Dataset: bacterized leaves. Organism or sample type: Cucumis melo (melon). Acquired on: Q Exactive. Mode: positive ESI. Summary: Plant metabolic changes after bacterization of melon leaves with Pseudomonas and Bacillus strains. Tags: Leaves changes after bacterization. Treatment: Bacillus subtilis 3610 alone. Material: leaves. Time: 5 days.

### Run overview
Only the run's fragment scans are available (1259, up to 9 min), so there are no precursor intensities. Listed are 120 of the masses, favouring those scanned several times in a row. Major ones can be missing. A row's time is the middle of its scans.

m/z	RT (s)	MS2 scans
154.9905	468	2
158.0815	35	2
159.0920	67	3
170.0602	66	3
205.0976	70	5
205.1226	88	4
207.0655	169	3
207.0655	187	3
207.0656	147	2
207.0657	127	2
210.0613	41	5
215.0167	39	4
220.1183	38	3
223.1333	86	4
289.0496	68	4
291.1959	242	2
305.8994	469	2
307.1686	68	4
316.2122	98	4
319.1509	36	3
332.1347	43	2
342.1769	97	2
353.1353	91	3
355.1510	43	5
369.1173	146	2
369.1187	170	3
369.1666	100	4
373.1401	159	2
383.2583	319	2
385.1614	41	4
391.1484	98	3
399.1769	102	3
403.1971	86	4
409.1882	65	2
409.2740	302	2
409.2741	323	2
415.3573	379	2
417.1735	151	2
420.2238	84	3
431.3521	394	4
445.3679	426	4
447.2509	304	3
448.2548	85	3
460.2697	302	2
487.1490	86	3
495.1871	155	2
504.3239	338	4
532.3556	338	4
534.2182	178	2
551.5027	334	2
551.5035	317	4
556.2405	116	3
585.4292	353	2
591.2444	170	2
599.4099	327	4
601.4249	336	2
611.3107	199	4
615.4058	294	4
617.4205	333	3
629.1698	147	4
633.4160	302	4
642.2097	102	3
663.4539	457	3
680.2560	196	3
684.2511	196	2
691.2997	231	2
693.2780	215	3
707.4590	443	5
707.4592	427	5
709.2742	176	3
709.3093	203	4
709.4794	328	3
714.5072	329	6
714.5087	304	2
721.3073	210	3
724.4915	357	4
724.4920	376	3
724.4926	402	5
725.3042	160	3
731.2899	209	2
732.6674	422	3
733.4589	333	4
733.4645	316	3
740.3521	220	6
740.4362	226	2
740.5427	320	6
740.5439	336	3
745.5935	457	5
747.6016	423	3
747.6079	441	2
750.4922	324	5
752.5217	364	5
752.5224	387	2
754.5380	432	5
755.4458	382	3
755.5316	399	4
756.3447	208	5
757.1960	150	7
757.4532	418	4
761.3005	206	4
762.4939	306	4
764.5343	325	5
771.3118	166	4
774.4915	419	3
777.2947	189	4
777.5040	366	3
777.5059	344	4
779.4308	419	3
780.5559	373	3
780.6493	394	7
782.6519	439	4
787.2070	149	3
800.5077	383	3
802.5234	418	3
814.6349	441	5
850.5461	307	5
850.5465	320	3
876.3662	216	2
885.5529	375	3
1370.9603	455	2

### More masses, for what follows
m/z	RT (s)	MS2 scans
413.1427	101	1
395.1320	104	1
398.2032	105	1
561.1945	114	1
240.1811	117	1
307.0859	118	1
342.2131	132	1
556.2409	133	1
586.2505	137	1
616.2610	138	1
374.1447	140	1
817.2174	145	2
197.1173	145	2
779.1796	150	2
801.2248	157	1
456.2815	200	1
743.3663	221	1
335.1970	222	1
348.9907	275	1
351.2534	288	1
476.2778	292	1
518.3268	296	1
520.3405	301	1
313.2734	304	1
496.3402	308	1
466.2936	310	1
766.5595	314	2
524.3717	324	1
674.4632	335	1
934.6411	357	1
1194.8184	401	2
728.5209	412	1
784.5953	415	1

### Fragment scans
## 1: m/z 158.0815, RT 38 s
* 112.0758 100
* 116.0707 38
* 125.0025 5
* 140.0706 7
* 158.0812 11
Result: Best structure, with high confidence: N-acetylproline, CC(=O)N1CCCC1C(=O)O (C7H11NO3, [M+H]+). Class: Carboxylic acids and derivatives.
Assigned peaks:
158.0812 = C7H12NO3+ (precursor)
140.0706 = C7H10NO2+
116.0707 = C5H10NO2+
112.0758 = C6H10NO+
Chance of each structure for C7H11NO3 [M+H]+:
N-acetylproline, CC(=O)N1CCCC1C(=O)O, p=0.92
something else, p=0.08

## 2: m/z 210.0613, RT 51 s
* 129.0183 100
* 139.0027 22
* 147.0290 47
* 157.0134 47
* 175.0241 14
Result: Level 2: Citric acid | C6H8O7 | [M+NH4]+ | O=C(O)CC(O)(CC(=O)O)C(=O)O Stereochemistry is not determined. (Organic acids and derivatives / Carboxylic acids and derivatives).
Assigned peaks:
175.0241 = C6H7O6+
157.0134 = C6H5O5+
147.0290 = C5H7O5+
129.0183 = C5H5O4+

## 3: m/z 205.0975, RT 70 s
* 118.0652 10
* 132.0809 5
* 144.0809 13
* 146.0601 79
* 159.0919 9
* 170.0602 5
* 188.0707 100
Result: Tryptophan, C11H12N2O2, [M+H]+, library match (level 2). SMILES NC(Cc1c[nH]c2ccccc12)C(=O)O The isomer O=C(O)CNCc1c[nH]c2ccccc12 fits about as well. Compound class: Indoles and derivatives.
Assigned peaks:
188.0707 = C11H10NO2+
170.0602 = C11H8NO+
159.0919 = C10H11N2+
146.0601 = C9H8NO+
144.0809 = C10H10N+
132.0809 = C9H10N+
118.0652 = C8H8N+

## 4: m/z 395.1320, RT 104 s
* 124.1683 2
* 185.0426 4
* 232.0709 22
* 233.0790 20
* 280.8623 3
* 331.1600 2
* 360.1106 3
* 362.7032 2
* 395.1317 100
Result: [M+Na]+ of C17H24O9; probably Syringin, COc1cc(C=CCO)cc(OC)c1OC1OC(CO)C(O)C(O)C1O or a near isomer. Class: Organooxygen compounds.
Assigned peaks:
395.1317 = C17H24NaO9+ (precursor)
233.0790 = C11H14NaO4+
232.0709 = C11H13NaO4+•
185.0426 = C6H10NaO5+

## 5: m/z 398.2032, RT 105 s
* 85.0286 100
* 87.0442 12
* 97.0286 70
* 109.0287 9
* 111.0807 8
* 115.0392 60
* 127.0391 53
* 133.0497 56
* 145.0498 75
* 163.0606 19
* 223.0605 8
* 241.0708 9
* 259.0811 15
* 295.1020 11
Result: [M+NH4]+ of C16H28O10; a weak lead is C=C(C)CCOC1OC(COC2OCC(O)C(O)C2O)C(O)C(O)C1O or something close to it. Class: Fatty Acyls.
Assigned peaks:
295.1020 = C11H19O9+
163.0606 = C6H11O5+
145.0498 = C6H9O4+
133.0497 = C5H9O4+
127.0391 = C6H7O3+
115.0392 = C5H7O3+
111.0807 = C7H11O+
109.0287 = C6H5O2+
97.0286 = C5H5O2+
87.0442 = C4H7O2+
85.0286 = C4H5O2+
Chance of each structure for C16H28O10 [M+NH4]+:
C=C(C)CCOC1OC(COC2OCC(O)C(O)C2O)C(O)C(O)C1O, p=0.08
C=C(C)CCOC1OC(COC2OC(CO)C(O)C2O)C(O)C(O)C1O, p=0.05
CCC=CCOC1OC(COC2OCC(O)C(O)C2O)C(O)C(O)C1O, p=0.05
something else, p=0.82

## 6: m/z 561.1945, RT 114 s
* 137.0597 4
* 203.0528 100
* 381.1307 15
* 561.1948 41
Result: [M+Na]+ of C26H34O12; probably Tanegoside (Not validated), COc1cc(C2OCC(C(OC3OC(CO)C(O)C(O)C3O)c3ccc(O)c(OC)c3)C2CO)ccc1O or a near isomer. Class: Lignan glycosides.
Assigned peaks:
561.1948 = C26H34NaO12+ (precursor)
381.1307 = C20H22NaO6+
203.0528 = C6H12NaO6+
Chance of each structure for C26H34O12 [M+Na]+:
Tanegoside (Not validated), COc1cc(C2OCC(C(OC3OC(CO)C(O)C(O)C3O)c3ccc(O)c(OC)c3)C2CO)ccc1O, p=0.18
something else, p=0.82

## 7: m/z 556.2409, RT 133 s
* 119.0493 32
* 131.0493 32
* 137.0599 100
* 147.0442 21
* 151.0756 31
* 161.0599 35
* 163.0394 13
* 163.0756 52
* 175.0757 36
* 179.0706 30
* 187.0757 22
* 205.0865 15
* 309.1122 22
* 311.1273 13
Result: [M+NH4]+ of C26H34O12; a weak lead is COc1cc(C(OC2OC(CO)C(O)C(O)C2O)C(CO)Oc2ccc(C=CCO)cc2OC)ccc1O or something close to it.
Assigned peaks:
205.0865 = C12H13O3+
187.0757 = C12H11O2+
179.0706 = C10H11O3+
175.0757 = C11H11O2+
163.0756 = C10H11O2+
163.0394 = C9H7O3+
161.0599 = C10H9O2+
151.0756 = C9H11O2+
147.0442 = C9H7O2+
137.0599 = C8H9O2+
131.0493 = C9H7O+
119.0493 = C8H7O+

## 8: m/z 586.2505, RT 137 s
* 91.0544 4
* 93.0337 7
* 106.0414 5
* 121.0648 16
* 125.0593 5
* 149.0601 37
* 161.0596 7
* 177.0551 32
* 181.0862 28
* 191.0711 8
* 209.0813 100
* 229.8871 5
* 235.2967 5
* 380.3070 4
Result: [M+NH4]+ of C27H36O13; a weak lead is Citrusin B, COc1cc(C(O)C(CO)Oc2c(OC)cc(C=CCO)cc2OC)ccc1OC1OC(CO)C(O)C(O)C1O or something close to it.
Assigned peaks:
209.0813 = C11H13O4+
191.0711 = C11H11O3+
181.0862 = C10H13O3+
177.0551 = C10H9O3+
161.0596 = C10H9O2+
149.0601 = C9H9O2+
125.0593 = C7H9O2+
121.0648 = C8H9O+
93.0337 = C6H5O+
91.0544 = C7H7+
Chance of each structure for C27H36O13 [M+NH4]+:
Citrusin B, COc1cc(C(O)C(CO)Oc2c(OC)cc(C=CCO)cc2OC)ccc1OC1OC(CO)C(O)C(O)C1O, p=0.30
Guaiacylglycerol beta-sinapyl ether 7-O-glucoside, COc1cc(C(OC2OC(CO)C(O)C(O)C2O)C(CO)Oc2c(OC)cc(C=CCO)cc2OC)ccc1O, p=0.11
COc1cc(C(O)C(CO)Oc2c(OC)cc(C=CCOC3OC(CO)C(O)C(O)C3O)cc2OC)ccc1O, p=0.03
something else, p=0.56

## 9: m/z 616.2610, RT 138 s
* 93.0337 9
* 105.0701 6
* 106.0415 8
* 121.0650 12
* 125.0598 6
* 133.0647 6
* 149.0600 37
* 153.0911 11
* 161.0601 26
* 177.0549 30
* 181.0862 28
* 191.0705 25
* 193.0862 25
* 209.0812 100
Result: [M+NH4]+ of C28H38O14; a weak lead is COc1cc(C=CCO)cc(OC)c1OC(CO)C(O)c1cc(OC)c(OC2OC(CO)C(O)C(O)C2O)c(OC)c1 or something close to it. Class: Lignan glycosides.
Assigned peaks:
209.0812 = C11H13O4+
193.0862 = C11H13O3+
191.0705 = C11H11O3+
181.0862 = C10H13O3+
177.0549 = C10H9O3+
161.0601 = C10H9O2+
153.0911 = C9H13O2+
149.0600 = C9H9O2+
133.0647 = C9H9O+
125.0598 = C7H9O2+
121.0650 = C8H9O+
105.0701 = C8H9+
93.0337 = C6H5O+
Chance of each structure for C28H38O14 [M+NH4]+:
COc1cc(C=CCO)cc(OC)c1OC(CO)C(O)c1cc(OC)c(OC2OC(CO)C(O)C(O)C2O)c(OC)c1, p=0.11
COc1cc(C(O)C(COC2OC(CO)C(O)C(O)C2O)Oc2c(OC)cc(C=CCO)cc2OC)cc(OC)c1O, p=0.09
COc1cc(C(O)C(CO)Oc2c(OC)cc(C=CCOC3OC(CO)C(O)C(O)C3O)cc2OC)cc(OC)c1O, p=0.04
COc1cc(C(O)C(COC2C(O)OC(CO)C(O)C2O)Oc2c(OC)cc(C=CCO)cc2OC)cc(OC)c1O, p=0.03
something else, p=0.73

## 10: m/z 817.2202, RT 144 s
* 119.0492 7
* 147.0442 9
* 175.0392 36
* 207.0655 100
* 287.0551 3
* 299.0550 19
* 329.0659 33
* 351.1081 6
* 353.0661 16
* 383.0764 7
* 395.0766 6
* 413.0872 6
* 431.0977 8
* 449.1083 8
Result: [M+H]+ of C38H40O20; a weak lead is 7-O-(6-sinapoylglucosyl)isoorientin, COc1cc(C=CC(=O)OCC2OC(Oc3cc4oc(-c5ccc(O)c(O)c5)cc(=O)c4c(O)c3C3OC(CO)C(O)C(O)C3O)C(O)C(O)C2O)cc(OC)c1O or something close to it. Class: Flavonoids.
Assigned peaks:
449.1083 = C21H21O11+
431.0977 = C21H19O10+
413.0872 = C21H17O9+
395.0766 = C21H15O8+
383.0764 = C20H15O8+
353.0661 = C19H13O7+
351.1081 = C17H19O8+
329.0659 = C17H13O7+
299.0550 = C16H11O6+
207.0655 = C11H11O4+
175.0392 = C10H7O3+
147.0442 = C9H7O2+
119.0492 = C8H7O+
Chance of each structure for C38H40O20 [M+H]+:
7-O-(6-sinapoylglucosyl)isoorientin, COc1cc(C=CC(=O)OCC2OC(Oc3cc4oc(-c5ccc(O)c(O)c5)cc(=O)c4c(O)c3C3OC(CO)C(O)C(O)C3O)C(O)C(O)C2O)cc(OC)c1O, p=0.27
something else, p=0.73

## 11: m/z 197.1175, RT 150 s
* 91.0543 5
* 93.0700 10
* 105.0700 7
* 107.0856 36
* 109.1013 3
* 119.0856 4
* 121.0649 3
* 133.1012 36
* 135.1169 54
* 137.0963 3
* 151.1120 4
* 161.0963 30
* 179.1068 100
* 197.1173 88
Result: C11H16O3, seen as [M+H]+. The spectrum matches Loliolide, CC1(C)CC(O)CC2(C)OC(=O)C=C12 (MSI level 2). Class: Organoheterocyclic compounds / Benzofurans.
Assigned peaks:
197.1173 = C11H17O3+ (precursor)
179.1068 = C11H15O2+
161.0963 = C11H13O+
151.1120 = C10H15O+
137.0963 = C9H13O+
135.1169 = C10H15+
133.1012 = C10H13+
121.0649 = C8H9O+
119.0856 = C9H11+
109.1013 = C8H13+
107.0856 = C8H11+
105.0700 = C8H9+
93.0700 = C7H9+
91.0543 = C7H7+

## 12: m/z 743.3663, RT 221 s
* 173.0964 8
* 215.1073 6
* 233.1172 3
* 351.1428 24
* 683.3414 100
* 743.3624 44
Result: [M+Na]+ of C38H56O13; a weak lead is Cucurbitacin B 2-O-beta-D-glucoside, CC(=O)OC(C)(C)C=CC(=O)C(C)(O)C1C(O)CC2(C)C3CC=C4C(CC(OC5OC(CO)C(O)C(O)C5O)C(=O)C4(C)C)C3(C)C(=O)CC12C or something close to it. Class: Steroids and steroid derivatives.
Assigned peaks:
743.3624 = C38H56NaO13+ (precursor)
683.3414 = C36H52NaO11+
215.1073 = C14H15O2+
173.0964 = C12H13O+

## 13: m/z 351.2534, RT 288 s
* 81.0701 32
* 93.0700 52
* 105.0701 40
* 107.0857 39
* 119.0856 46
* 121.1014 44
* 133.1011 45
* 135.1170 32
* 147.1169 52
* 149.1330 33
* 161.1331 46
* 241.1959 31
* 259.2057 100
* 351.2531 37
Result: Probably MG 18:4, C21H34O4, as [M+H]+.
Assigned peaks:
351.2531 = C21H35O4+ (precursor)
259.2057 = C18H27O+
241.1959 = C18H25+
161.1331 = C12H17+
149.1330 = C11H17+
147.1169 = C11H15+
135.1170 = C10H15+
133.1011 = C10H13+
121.1014 = C9H13+
119.0856 = C9H11+
107.0857 = C8H11+
105.0701 = C8H9+
93.0700 = C7H9+
81.0701 = C6H9+

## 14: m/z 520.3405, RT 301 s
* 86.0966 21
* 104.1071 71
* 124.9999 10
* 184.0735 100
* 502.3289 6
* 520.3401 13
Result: LPC 18:2, C26H50NO7P, [M+H]+; lysophosphatidylcholine by its class-specific fragments.
Assigned peaks:
520.3401 = C26H51NO7P+ (precursor)
502.3289 = C26H49NO6P+
184.0735 = C5H15NO4P+
124.9999 = C2H6O4P+
104.1071 = C5H14NO+
86.0966 = C5H12N+

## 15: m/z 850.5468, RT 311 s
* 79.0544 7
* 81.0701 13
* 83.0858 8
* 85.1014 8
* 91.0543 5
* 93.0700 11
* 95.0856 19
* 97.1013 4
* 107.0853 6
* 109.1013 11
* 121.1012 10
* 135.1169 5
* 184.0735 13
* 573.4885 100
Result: PI 34:3, C43H77O13P, [M+NH4]+; phosphatidylinositol by its class-specific fragments. Sum composition; the individual chains are not resolved.
Assigned peaks:
573.4885 = C37H65O4+
135.1169 = C10H15+
121.1012 = C9H13+
109.1013 = C8H13+
107.0853 = C8H11+
97.1013 = C7H13+
95.0856 = C7H11+
93.0700 = C7H9+
91.0543 = C7H7+
85.1014 = C6H13+
83.0858 = C6H11+
81.0701 = C6H9+
79.0544 = C6H7+

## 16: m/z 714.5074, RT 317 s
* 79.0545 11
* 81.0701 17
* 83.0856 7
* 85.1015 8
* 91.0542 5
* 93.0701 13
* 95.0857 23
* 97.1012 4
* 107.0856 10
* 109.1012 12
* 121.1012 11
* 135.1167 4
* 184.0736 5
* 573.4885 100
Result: Level 3: PE 34:3 | C39H72NO8P | [M+H]+.
Assigned peaks:
573.4885 = C37H65O4+
135.1167 = C10H15+
121.1012 = C9H13+
109.1012 = C8H13+
107.0856 = C8H11+
97.1012 = C7H13+
95.0857 = C7H11+
93.0701 = C7H9+
91.0542 = C7H7+
85.1015 = C6H13+
83.0856 = C6H11+
81.0701 = C6H9+
79.0545 = C6H7+

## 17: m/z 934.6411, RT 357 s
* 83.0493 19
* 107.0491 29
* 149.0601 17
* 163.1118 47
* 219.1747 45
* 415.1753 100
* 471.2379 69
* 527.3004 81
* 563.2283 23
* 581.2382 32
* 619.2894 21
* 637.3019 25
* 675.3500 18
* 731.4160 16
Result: Likely CC(C)(C)c1cc(CCC(=O)OCC(CO)(COC(=O)CCc2cc(C(C)(C)C)c(O)c(C(C)(C)C)c2)COC(=O)CCc2cc(C(C)(C)C)c(O)c(C(C)(C)C)c2)cc(C(C)(C)C)c1O (C56H84O10, [M+NH4]+).
Assigned peaks:
637.3019 = C36H45O10+
581.2382 = C32H37O10+
527.3004 = C31H43O7+
471.2379 = C27H35O7+
415.1753 = C23H27O7+
219.1747 = C15H23O+ (piece *Cc1cc(C(C)(C)C)c(O)c(C(C)(C)C)c1)
163.1118 = C11H15O+
149.0601 = C9H9O2+
107.0491 = C7H7O+ hydroxybenzyl
83.0493 = C5H7O+
Chance of each structure for C56H84O10 [M+NH4]+:
CC(C)(C)c1cc(CCC(=O)OCC(CO)(COC(=O)CCc2cc(C(C)(C)C)c(O)c(C(C)(C)C)c2)COC(=O)CCc2cc(C(C)(C)C)c(O)c(C(C)(C)C)c2)cc(C(C)(C)C)c1O, p=0.74
something else, p=0.26

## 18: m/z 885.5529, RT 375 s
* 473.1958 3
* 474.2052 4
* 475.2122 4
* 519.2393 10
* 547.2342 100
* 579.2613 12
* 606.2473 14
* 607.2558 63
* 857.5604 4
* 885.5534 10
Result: [M+H]+ of C55H72N4O6; a weak lead is Pheophytin-b, C=Cc1c(C)c2cc3nc(c4c5[nH]c(cc6nc(cc1[nH]2)C(C=O)=C6CC)c(C)c5C(=O)C4C(=O)OC)C(CCC(=O)OCC=C(C)CCCC(C)CCCC(C)CCCC(C)C)C3C or something close to it. Class: Tetrapyrroles and derivatives.
Assigned peaks:
885.5534 = C55H73N4O6+ (precursor)
857.5604 = C54H73N4O5+
607.2558 = C35H35N4O6+
606.2473 = C35H34N4O6+•
579.2613 = C34H35N4O5+
547.2342 = C33H31N4O4+
519.2393 = C32H31N4O3+

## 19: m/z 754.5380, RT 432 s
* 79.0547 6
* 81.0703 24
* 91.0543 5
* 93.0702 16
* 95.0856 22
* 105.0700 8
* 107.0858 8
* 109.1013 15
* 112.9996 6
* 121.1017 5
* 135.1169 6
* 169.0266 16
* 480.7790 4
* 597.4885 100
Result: Probably PA 39:5, C42H73O8P, as [M+NH4]+.
Assigned peaks:
169.0266 = C4H10O5P+
135.1169 = C10H15+
121.1017 = C9H13+
112.9996 = CH6O4P+
109.1013 = C8H13+
107.0858 = C8H11+
105.0700 = C8H9+
95.0856 = C7H11+
93.0702 = C7H9+
91.0543 = C7H7+
81.0703 = C6H9+
79.0547 = C6H7+

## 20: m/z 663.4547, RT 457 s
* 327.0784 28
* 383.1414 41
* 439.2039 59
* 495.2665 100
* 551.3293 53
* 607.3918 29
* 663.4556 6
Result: [M+H]+ of Tris(2,4-di-tert-butylphenyl)phosphate (C42H63O4P); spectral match. CC(C)(C)c1ccc(OP(=O)(Oc2ccc(C(C)(C)C)cc2C(C)(C)C)Oc2ccc(C(C)(C)C)cc2C(C)(C)C)c(C(C)(C)C)c1 Isomers are not excluded. Class: Organic phosphoric acids and derivatives.
Assigned peaks:
663.4556 = C42H64O4P+ (precursor)
607.3918 = C38H56O4P+
551.3293 = C34H48O4P+
495.2665 = C30H40O4P+
439.2039 = C26H32O4P+
383.1414 = C22H24O4P+

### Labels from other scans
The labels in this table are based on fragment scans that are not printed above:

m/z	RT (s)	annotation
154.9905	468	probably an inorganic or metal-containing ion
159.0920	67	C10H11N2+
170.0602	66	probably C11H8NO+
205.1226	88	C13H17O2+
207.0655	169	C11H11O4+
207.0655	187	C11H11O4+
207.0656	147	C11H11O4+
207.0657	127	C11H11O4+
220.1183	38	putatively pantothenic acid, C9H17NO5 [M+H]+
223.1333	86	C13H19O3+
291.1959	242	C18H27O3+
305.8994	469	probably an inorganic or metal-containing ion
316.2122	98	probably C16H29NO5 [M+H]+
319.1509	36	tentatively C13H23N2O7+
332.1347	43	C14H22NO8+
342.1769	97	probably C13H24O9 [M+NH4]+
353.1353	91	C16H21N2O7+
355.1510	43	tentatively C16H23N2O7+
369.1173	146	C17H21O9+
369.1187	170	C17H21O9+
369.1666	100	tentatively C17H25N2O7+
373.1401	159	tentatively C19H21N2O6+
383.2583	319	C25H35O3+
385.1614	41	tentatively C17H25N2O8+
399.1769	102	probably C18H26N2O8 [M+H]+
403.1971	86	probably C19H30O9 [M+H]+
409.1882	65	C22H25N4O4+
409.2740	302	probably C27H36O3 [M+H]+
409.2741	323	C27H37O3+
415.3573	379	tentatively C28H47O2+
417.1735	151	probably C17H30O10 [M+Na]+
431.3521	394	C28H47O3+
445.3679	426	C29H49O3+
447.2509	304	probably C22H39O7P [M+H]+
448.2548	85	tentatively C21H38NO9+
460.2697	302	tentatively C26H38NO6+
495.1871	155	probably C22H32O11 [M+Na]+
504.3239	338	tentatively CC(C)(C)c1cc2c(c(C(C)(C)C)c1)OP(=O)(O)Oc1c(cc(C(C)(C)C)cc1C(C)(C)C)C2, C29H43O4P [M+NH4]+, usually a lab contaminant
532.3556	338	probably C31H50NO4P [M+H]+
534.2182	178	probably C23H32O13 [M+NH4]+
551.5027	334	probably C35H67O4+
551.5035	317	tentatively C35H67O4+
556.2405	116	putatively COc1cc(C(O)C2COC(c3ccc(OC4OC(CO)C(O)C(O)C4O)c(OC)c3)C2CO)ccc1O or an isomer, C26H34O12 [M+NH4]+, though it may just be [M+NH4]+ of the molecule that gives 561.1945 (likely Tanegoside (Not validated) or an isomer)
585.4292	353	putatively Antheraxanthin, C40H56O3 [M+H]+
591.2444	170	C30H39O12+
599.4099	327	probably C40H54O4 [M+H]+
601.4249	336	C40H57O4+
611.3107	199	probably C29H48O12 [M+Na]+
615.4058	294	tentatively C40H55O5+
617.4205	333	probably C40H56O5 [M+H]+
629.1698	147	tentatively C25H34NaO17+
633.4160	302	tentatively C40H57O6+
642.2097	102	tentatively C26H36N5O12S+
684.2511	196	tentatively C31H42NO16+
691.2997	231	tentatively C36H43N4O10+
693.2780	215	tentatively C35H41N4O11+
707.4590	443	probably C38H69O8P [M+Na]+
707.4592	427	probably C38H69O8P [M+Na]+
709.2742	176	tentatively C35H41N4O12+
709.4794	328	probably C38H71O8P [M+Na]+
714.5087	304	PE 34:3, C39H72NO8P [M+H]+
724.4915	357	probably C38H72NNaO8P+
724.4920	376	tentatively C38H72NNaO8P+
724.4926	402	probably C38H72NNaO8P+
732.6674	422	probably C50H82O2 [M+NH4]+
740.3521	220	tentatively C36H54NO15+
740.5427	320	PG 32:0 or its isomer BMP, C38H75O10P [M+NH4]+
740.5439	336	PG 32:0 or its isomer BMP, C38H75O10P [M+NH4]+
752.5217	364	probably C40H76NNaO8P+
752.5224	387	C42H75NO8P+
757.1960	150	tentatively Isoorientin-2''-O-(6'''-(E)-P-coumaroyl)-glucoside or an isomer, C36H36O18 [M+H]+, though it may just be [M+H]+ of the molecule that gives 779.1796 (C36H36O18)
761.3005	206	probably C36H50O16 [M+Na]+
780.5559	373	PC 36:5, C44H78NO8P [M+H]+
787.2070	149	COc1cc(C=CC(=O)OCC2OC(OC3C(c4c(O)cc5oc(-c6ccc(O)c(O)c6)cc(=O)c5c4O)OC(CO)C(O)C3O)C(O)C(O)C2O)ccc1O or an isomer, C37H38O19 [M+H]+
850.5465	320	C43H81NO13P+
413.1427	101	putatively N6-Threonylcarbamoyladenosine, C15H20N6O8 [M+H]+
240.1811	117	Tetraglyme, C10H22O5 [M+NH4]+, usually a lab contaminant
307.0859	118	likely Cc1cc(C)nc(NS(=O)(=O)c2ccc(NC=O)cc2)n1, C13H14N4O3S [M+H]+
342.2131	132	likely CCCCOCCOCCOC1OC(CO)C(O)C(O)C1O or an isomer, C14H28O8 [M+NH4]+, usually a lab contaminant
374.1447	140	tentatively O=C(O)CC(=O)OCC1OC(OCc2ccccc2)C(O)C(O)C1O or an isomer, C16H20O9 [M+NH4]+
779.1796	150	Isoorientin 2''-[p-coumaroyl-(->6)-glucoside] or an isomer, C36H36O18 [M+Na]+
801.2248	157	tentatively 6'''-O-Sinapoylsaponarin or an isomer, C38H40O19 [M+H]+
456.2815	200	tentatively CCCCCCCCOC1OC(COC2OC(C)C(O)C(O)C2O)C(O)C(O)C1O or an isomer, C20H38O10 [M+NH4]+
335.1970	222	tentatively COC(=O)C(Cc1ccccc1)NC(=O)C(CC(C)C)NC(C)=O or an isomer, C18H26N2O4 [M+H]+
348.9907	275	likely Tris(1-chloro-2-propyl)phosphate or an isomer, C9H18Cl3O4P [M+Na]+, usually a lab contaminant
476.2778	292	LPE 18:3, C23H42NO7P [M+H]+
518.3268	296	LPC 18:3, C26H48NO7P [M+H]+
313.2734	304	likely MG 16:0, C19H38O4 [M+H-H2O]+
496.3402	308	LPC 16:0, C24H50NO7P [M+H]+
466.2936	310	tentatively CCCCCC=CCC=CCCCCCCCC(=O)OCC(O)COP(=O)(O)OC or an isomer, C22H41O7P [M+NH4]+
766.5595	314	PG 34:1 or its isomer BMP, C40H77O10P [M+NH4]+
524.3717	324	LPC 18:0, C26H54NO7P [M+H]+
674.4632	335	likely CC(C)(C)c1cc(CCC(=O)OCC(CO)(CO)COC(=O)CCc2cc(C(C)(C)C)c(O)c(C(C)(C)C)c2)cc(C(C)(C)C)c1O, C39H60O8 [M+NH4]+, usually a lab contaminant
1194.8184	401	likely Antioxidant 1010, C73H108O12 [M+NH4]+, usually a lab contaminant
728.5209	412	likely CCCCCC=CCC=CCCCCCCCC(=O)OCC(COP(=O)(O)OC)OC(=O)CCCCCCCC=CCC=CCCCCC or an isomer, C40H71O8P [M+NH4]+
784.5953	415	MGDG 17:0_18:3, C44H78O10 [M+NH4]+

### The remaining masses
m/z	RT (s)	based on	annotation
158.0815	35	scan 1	N-acetylproline, C7H11NO3 [M+H]+
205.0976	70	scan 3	putatively Tryptophan or an isomer, C11H12N2O2 [M+H]+
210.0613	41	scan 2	putatively Citric acid, C6H8O7 [M+NH4]+
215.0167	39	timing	probably [M+Na]+ of the molecule that gives 210.0613 (putatively Citric acid)
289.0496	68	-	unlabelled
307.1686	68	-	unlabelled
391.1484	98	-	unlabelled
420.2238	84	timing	probably [M+NH4]+ of the molecule that gives 403.1971 (C19H30O9)
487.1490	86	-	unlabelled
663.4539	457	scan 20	putatively Tris(2,4-di-tert-butylphenyl)phosphate, C42H63O4P [M+H]+, usually a lab contaminant
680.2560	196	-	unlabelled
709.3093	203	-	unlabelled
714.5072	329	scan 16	PE 34:3, C39H72NO8P [M+H]+
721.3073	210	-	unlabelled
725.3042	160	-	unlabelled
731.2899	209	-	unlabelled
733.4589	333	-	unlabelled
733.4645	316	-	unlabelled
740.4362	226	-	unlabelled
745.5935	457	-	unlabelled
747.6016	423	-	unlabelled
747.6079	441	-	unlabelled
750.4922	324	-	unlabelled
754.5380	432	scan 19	likely PA 39:5, C42H73O8P [M+NH4]+
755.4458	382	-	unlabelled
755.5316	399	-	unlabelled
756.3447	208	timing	probably [M+NH4]+ of the molecule that gives 761.3005 (C36H50O16)
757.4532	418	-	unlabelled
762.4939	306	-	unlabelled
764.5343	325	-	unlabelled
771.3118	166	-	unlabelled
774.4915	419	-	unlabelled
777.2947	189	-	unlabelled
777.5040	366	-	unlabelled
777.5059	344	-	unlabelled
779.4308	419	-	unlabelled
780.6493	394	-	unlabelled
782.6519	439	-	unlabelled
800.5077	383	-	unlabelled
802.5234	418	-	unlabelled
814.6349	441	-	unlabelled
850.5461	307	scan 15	PI 34:3, C43H77O13P [M+NH4]+
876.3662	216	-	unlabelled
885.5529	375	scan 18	tentatively Pheophytin-b or an isomer, C55H72N4O6 [M+H]+
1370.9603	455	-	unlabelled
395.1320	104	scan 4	likely Syringin or an isomer, C17H24O9 [M+Na]+
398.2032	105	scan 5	tentatively C=C(C)CCOC1OC(COC2OCC(O)C(O)C2O)C(O)C(O)C1O or an isomer, C16H28O10 [M+NH4]+
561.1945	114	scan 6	likely Tanegoside (Not validated) or an isomer, C26H34O12 [M+Na]+
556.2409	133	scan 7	tentatively COc1cc(C(OC2OC(CO)C(O)C(O)C2O)C(CO)Oc2ccc(C=CCO)cc2OC)ccc1O or an isomer, C26H34O12 [M+NH4]+
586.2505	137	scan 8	tentatively Citrusin B or an isomer, C27H36O13 [M+NH4]+
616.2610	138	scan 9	tentatively COc1cc(C=CCO)cc(OC)c1OC(CO)C(O)c1cc(OC)c(OC2OC(CO)C(O)C(O)C2O)c(OC)c1 or an isomer, C28H38O14 [M+NH4]+
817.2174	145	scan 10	tentatively 7-O-(6-sinapoylglucosyl)isoorientin or an isomer, C38H40O20 [M+H]+
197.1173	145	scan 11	putatively Loliolide, C11H16O3 [M+H]+
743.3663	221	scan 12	tentatively Cucurbitacin B 2-O-beta-D-glucoside or an isomer, C38H56O13 [M+Na]+
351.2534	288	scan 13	likely MG 18:4, C21H34O4 [M+H]+
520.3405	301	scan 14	LPC 18:2, C26H50NO7P [M+H]+
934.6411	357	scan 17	likely CC(C)(C)c1cc(CCC(=O)OCC(CO)(COC(=O)CCc2cc(C(C)(C)C)c(O)c(C(C)(C)C)c2)COC(=O)CCc2cc(C(C)(C)C)c(O)c(C(C)(C)C)c2)cc(C(C)(C)C)c1O, C56H84O10 [M+NH4]+, usually a lab contaminant

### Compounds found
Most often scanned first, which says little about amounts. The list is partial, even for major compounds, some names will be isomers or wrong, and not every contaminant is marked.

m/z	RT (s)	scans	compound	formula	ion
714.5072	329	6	PE 34:3	C39H72NO8P	[M+H]+
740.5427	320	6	PG 32:0 or its isomer BMP	C38H75O10P	[M+NH4]+
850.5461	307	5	PI 34:3	C43H77O13P	[M+NH4]+
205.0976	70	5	putatively Tryptophan or an isomer	C11H12N2O2	[M+H]+
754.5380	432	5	likely PA 39:5	C42H73O8P	[M+NH4]+
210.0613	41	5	putatively Citric acid	C6H8O7	[M+NH4]+
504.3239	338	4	tentatively CC(C)(C)c1cc2c(c(C(C)(C)C)c1)OP(=O)(O)Oc1c(cc(C(C)(C)C)cc1C(C)(C)C)C2, usually a lab contaminant	C29H43O4P	[M+NH4]+
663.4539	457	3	putatively Tris(2,4-di-tert-butylphenyl)phosphate, usually a lab contaminant	C42H63O4P	[M+H]+
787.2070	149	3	COc1cc(C=CC(=O)OCC2OC(OC3C(c4c(O)cc5oc(-c6ccc(O)c(O)c6)cc(=O)c5c4O)OC(CO)C(O)C3O)C(O)C(O)C2O)ccc1O or an isomer	C37H38O19	[M+H]+
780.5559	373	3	PC 36:5	C44H78NO8P	[M+H]+
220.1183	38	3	putatively pantothenic acid	C9H17NO5	[M+H]+
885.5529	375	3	tentatively Pheophytin-b or an isomer	C55H72N4O6	[M+H]+
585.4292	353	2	putatively Antheraxanthin	C40H56O3	[M+H]+
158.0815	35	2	N-acetylproline	C7H11NO3	[M+H]+
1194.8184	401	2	likely Antioxidant 1010, usually a lab contaminant	C73H108O12	[M+NH4]+
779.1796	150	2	Isoorientin 2''-[p-coumaroyl-(->6)-glucoside] or an isomer	C36H36O18	[M+Na]+
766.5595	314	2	PG 34:1 or its isomer BMP	C40H77O10P	[M+NH4]+
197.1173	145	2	putatively Loliolide	C11H16O3	[M+H]+
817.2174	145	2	tentatively 7-O-(6-sinapoylglucosyl)isoorientin or an isomer	C38H40O20	[M+H]+
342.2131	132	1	likely CCCCOCCOCCOC1OC(CO)C(O)C(O)C1O or an isomer, usually a lab contaminant	C14H28O8	[M+NH4]+
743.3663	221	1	tentatively Cucurbitacin B 2-O-beta-D-glucoside or an isomer	C38H56O13	[M+Na]+
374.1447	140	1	tentatively O=C(O)CC(=O)OCC1OC(OCc2ccccc2)C(O)C(O)C1O or an isomer	C16H20O9	[M+NH4]+
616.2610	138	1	tentatively COc1cc(C=CCO)cc(OC)c1OC(CO)C(O)c1cc(OC)c(OC2OC(CO)C(O)C(O)C2O)c(OC)c1 or an isomer	C28H38O14	[M+NH4]+
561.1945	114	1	likely Tanegoside (Not validated) or an isomer	C26H34O12	[M+Na]+
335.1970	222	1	tentatively COC(=O)C(Cc1ccccc1)NC(=O)C(CC(C)C)NC(C)=O or an isomer	C18H26N2O4	[M+H]+
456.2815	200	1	tentatively CCCCCCCCOC1OC(COC2OC(C)C(O)C(O)C2O)C(O)C(O)C1O or an isomer	C20H38O10	[M+NH4]+
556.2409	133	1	tentatively COc1cc(C(OC2OC(CO)C(O)C(O)C2O)C(CO)Oc2ccc(C=CCO)cc2OC)ccc1O or an isomer	C26H34O12	[M+NH4]+
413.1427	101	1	putatively N6-Threonylcarbamoyladenosine	C15H20N6O8	[M+H]+
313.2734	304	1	likely MG 16:0	C19H38O4	[M+H-H2O]+
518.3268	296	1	LPC 18:3	C26H48NO7P	[M+H]+
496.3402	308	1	LPC 16:0	C24H50NO7P	[M+H]+
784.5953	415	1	MGDG 17:0_18:3	C44H78O10	[M+NH4]+
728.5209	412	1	likely CCCCCC=CCC=CCCCCCCCC(=O)OCC(COP(=O)(O)OC)OC(=O)CCCCCCCC=CCC=CCCCCC or an isomer	C40H71O8P	[M+NH4]+
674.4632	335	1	likely CC(C)(C)c1cc(CCC(=O)OCC(CO)(CO)COC(=O)CCc2cc(C(C)(C)C)c(O)c(C(C)(C)C)c2)cc(C(C)(C)C)c1O, usually a lab contaminant	C39H60O8	[M+NH4]+
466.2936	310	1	tentatively CCCCCC=CCC=CCCCCCCCC(=O)OCC(O)COP(=O)(O)OC or an isomer	C22H41O7P	[M+NH4]+
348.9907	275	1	likely Tris(1-chloro-2-propyl)phosphate or an isomer, usually a lab contaminant	C9H18Cl3O4P	[M+Na]+
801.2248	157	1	tentatively 6'''-O-Sinapoylsaponarin or an isomer	C38H40O19	[M+H]+
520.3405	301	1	LPC 18:2	C26H50NO7P	[M+H]+
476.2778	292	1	LPE 18:3	C23H42NO7P	[M+H]+
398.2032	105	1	tentatively C=C(C)CCOC1OC(COC2OCC(O)C(O)C2O)C(O)C(O)C1O or an isomer	C16H28O10	[M+NH4]+
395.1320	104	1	likely Syringin or an isomer	C17H24O9	[M+Na]+
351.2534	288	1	likely MG 18:4	C21H34O4	[M+H]+
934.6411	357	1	likely CC(C)(C)c1cc(CCC(=O)OCC(CO)(COC(=O)CCc2cc(C(C)(C)C)c(O)c(C(C)(C)C)c2)COC(=O)CCc2cc(C(C)(C)C)c(O)c(C(C)(C)C)c2)cc(C(C)(C)C)c1O, usually a lab contaminant	C56H84O10	[M+NH4]+
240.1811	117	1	Tetraglyme, usually a lab contaminant	C10H22O5	[M+NH4]+
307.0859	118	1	likely Cc1cc(C)nc(NS(=O)(=O)c2ccc(NC=O)cc2)n1	C13H14N4O3S	[M+H]+
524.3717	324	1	LPC 18:0	C26H54NO7P	[M+H]+
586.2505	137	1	tentatively Citrusin B or an isomer	C27H36O13	[M+NH4]+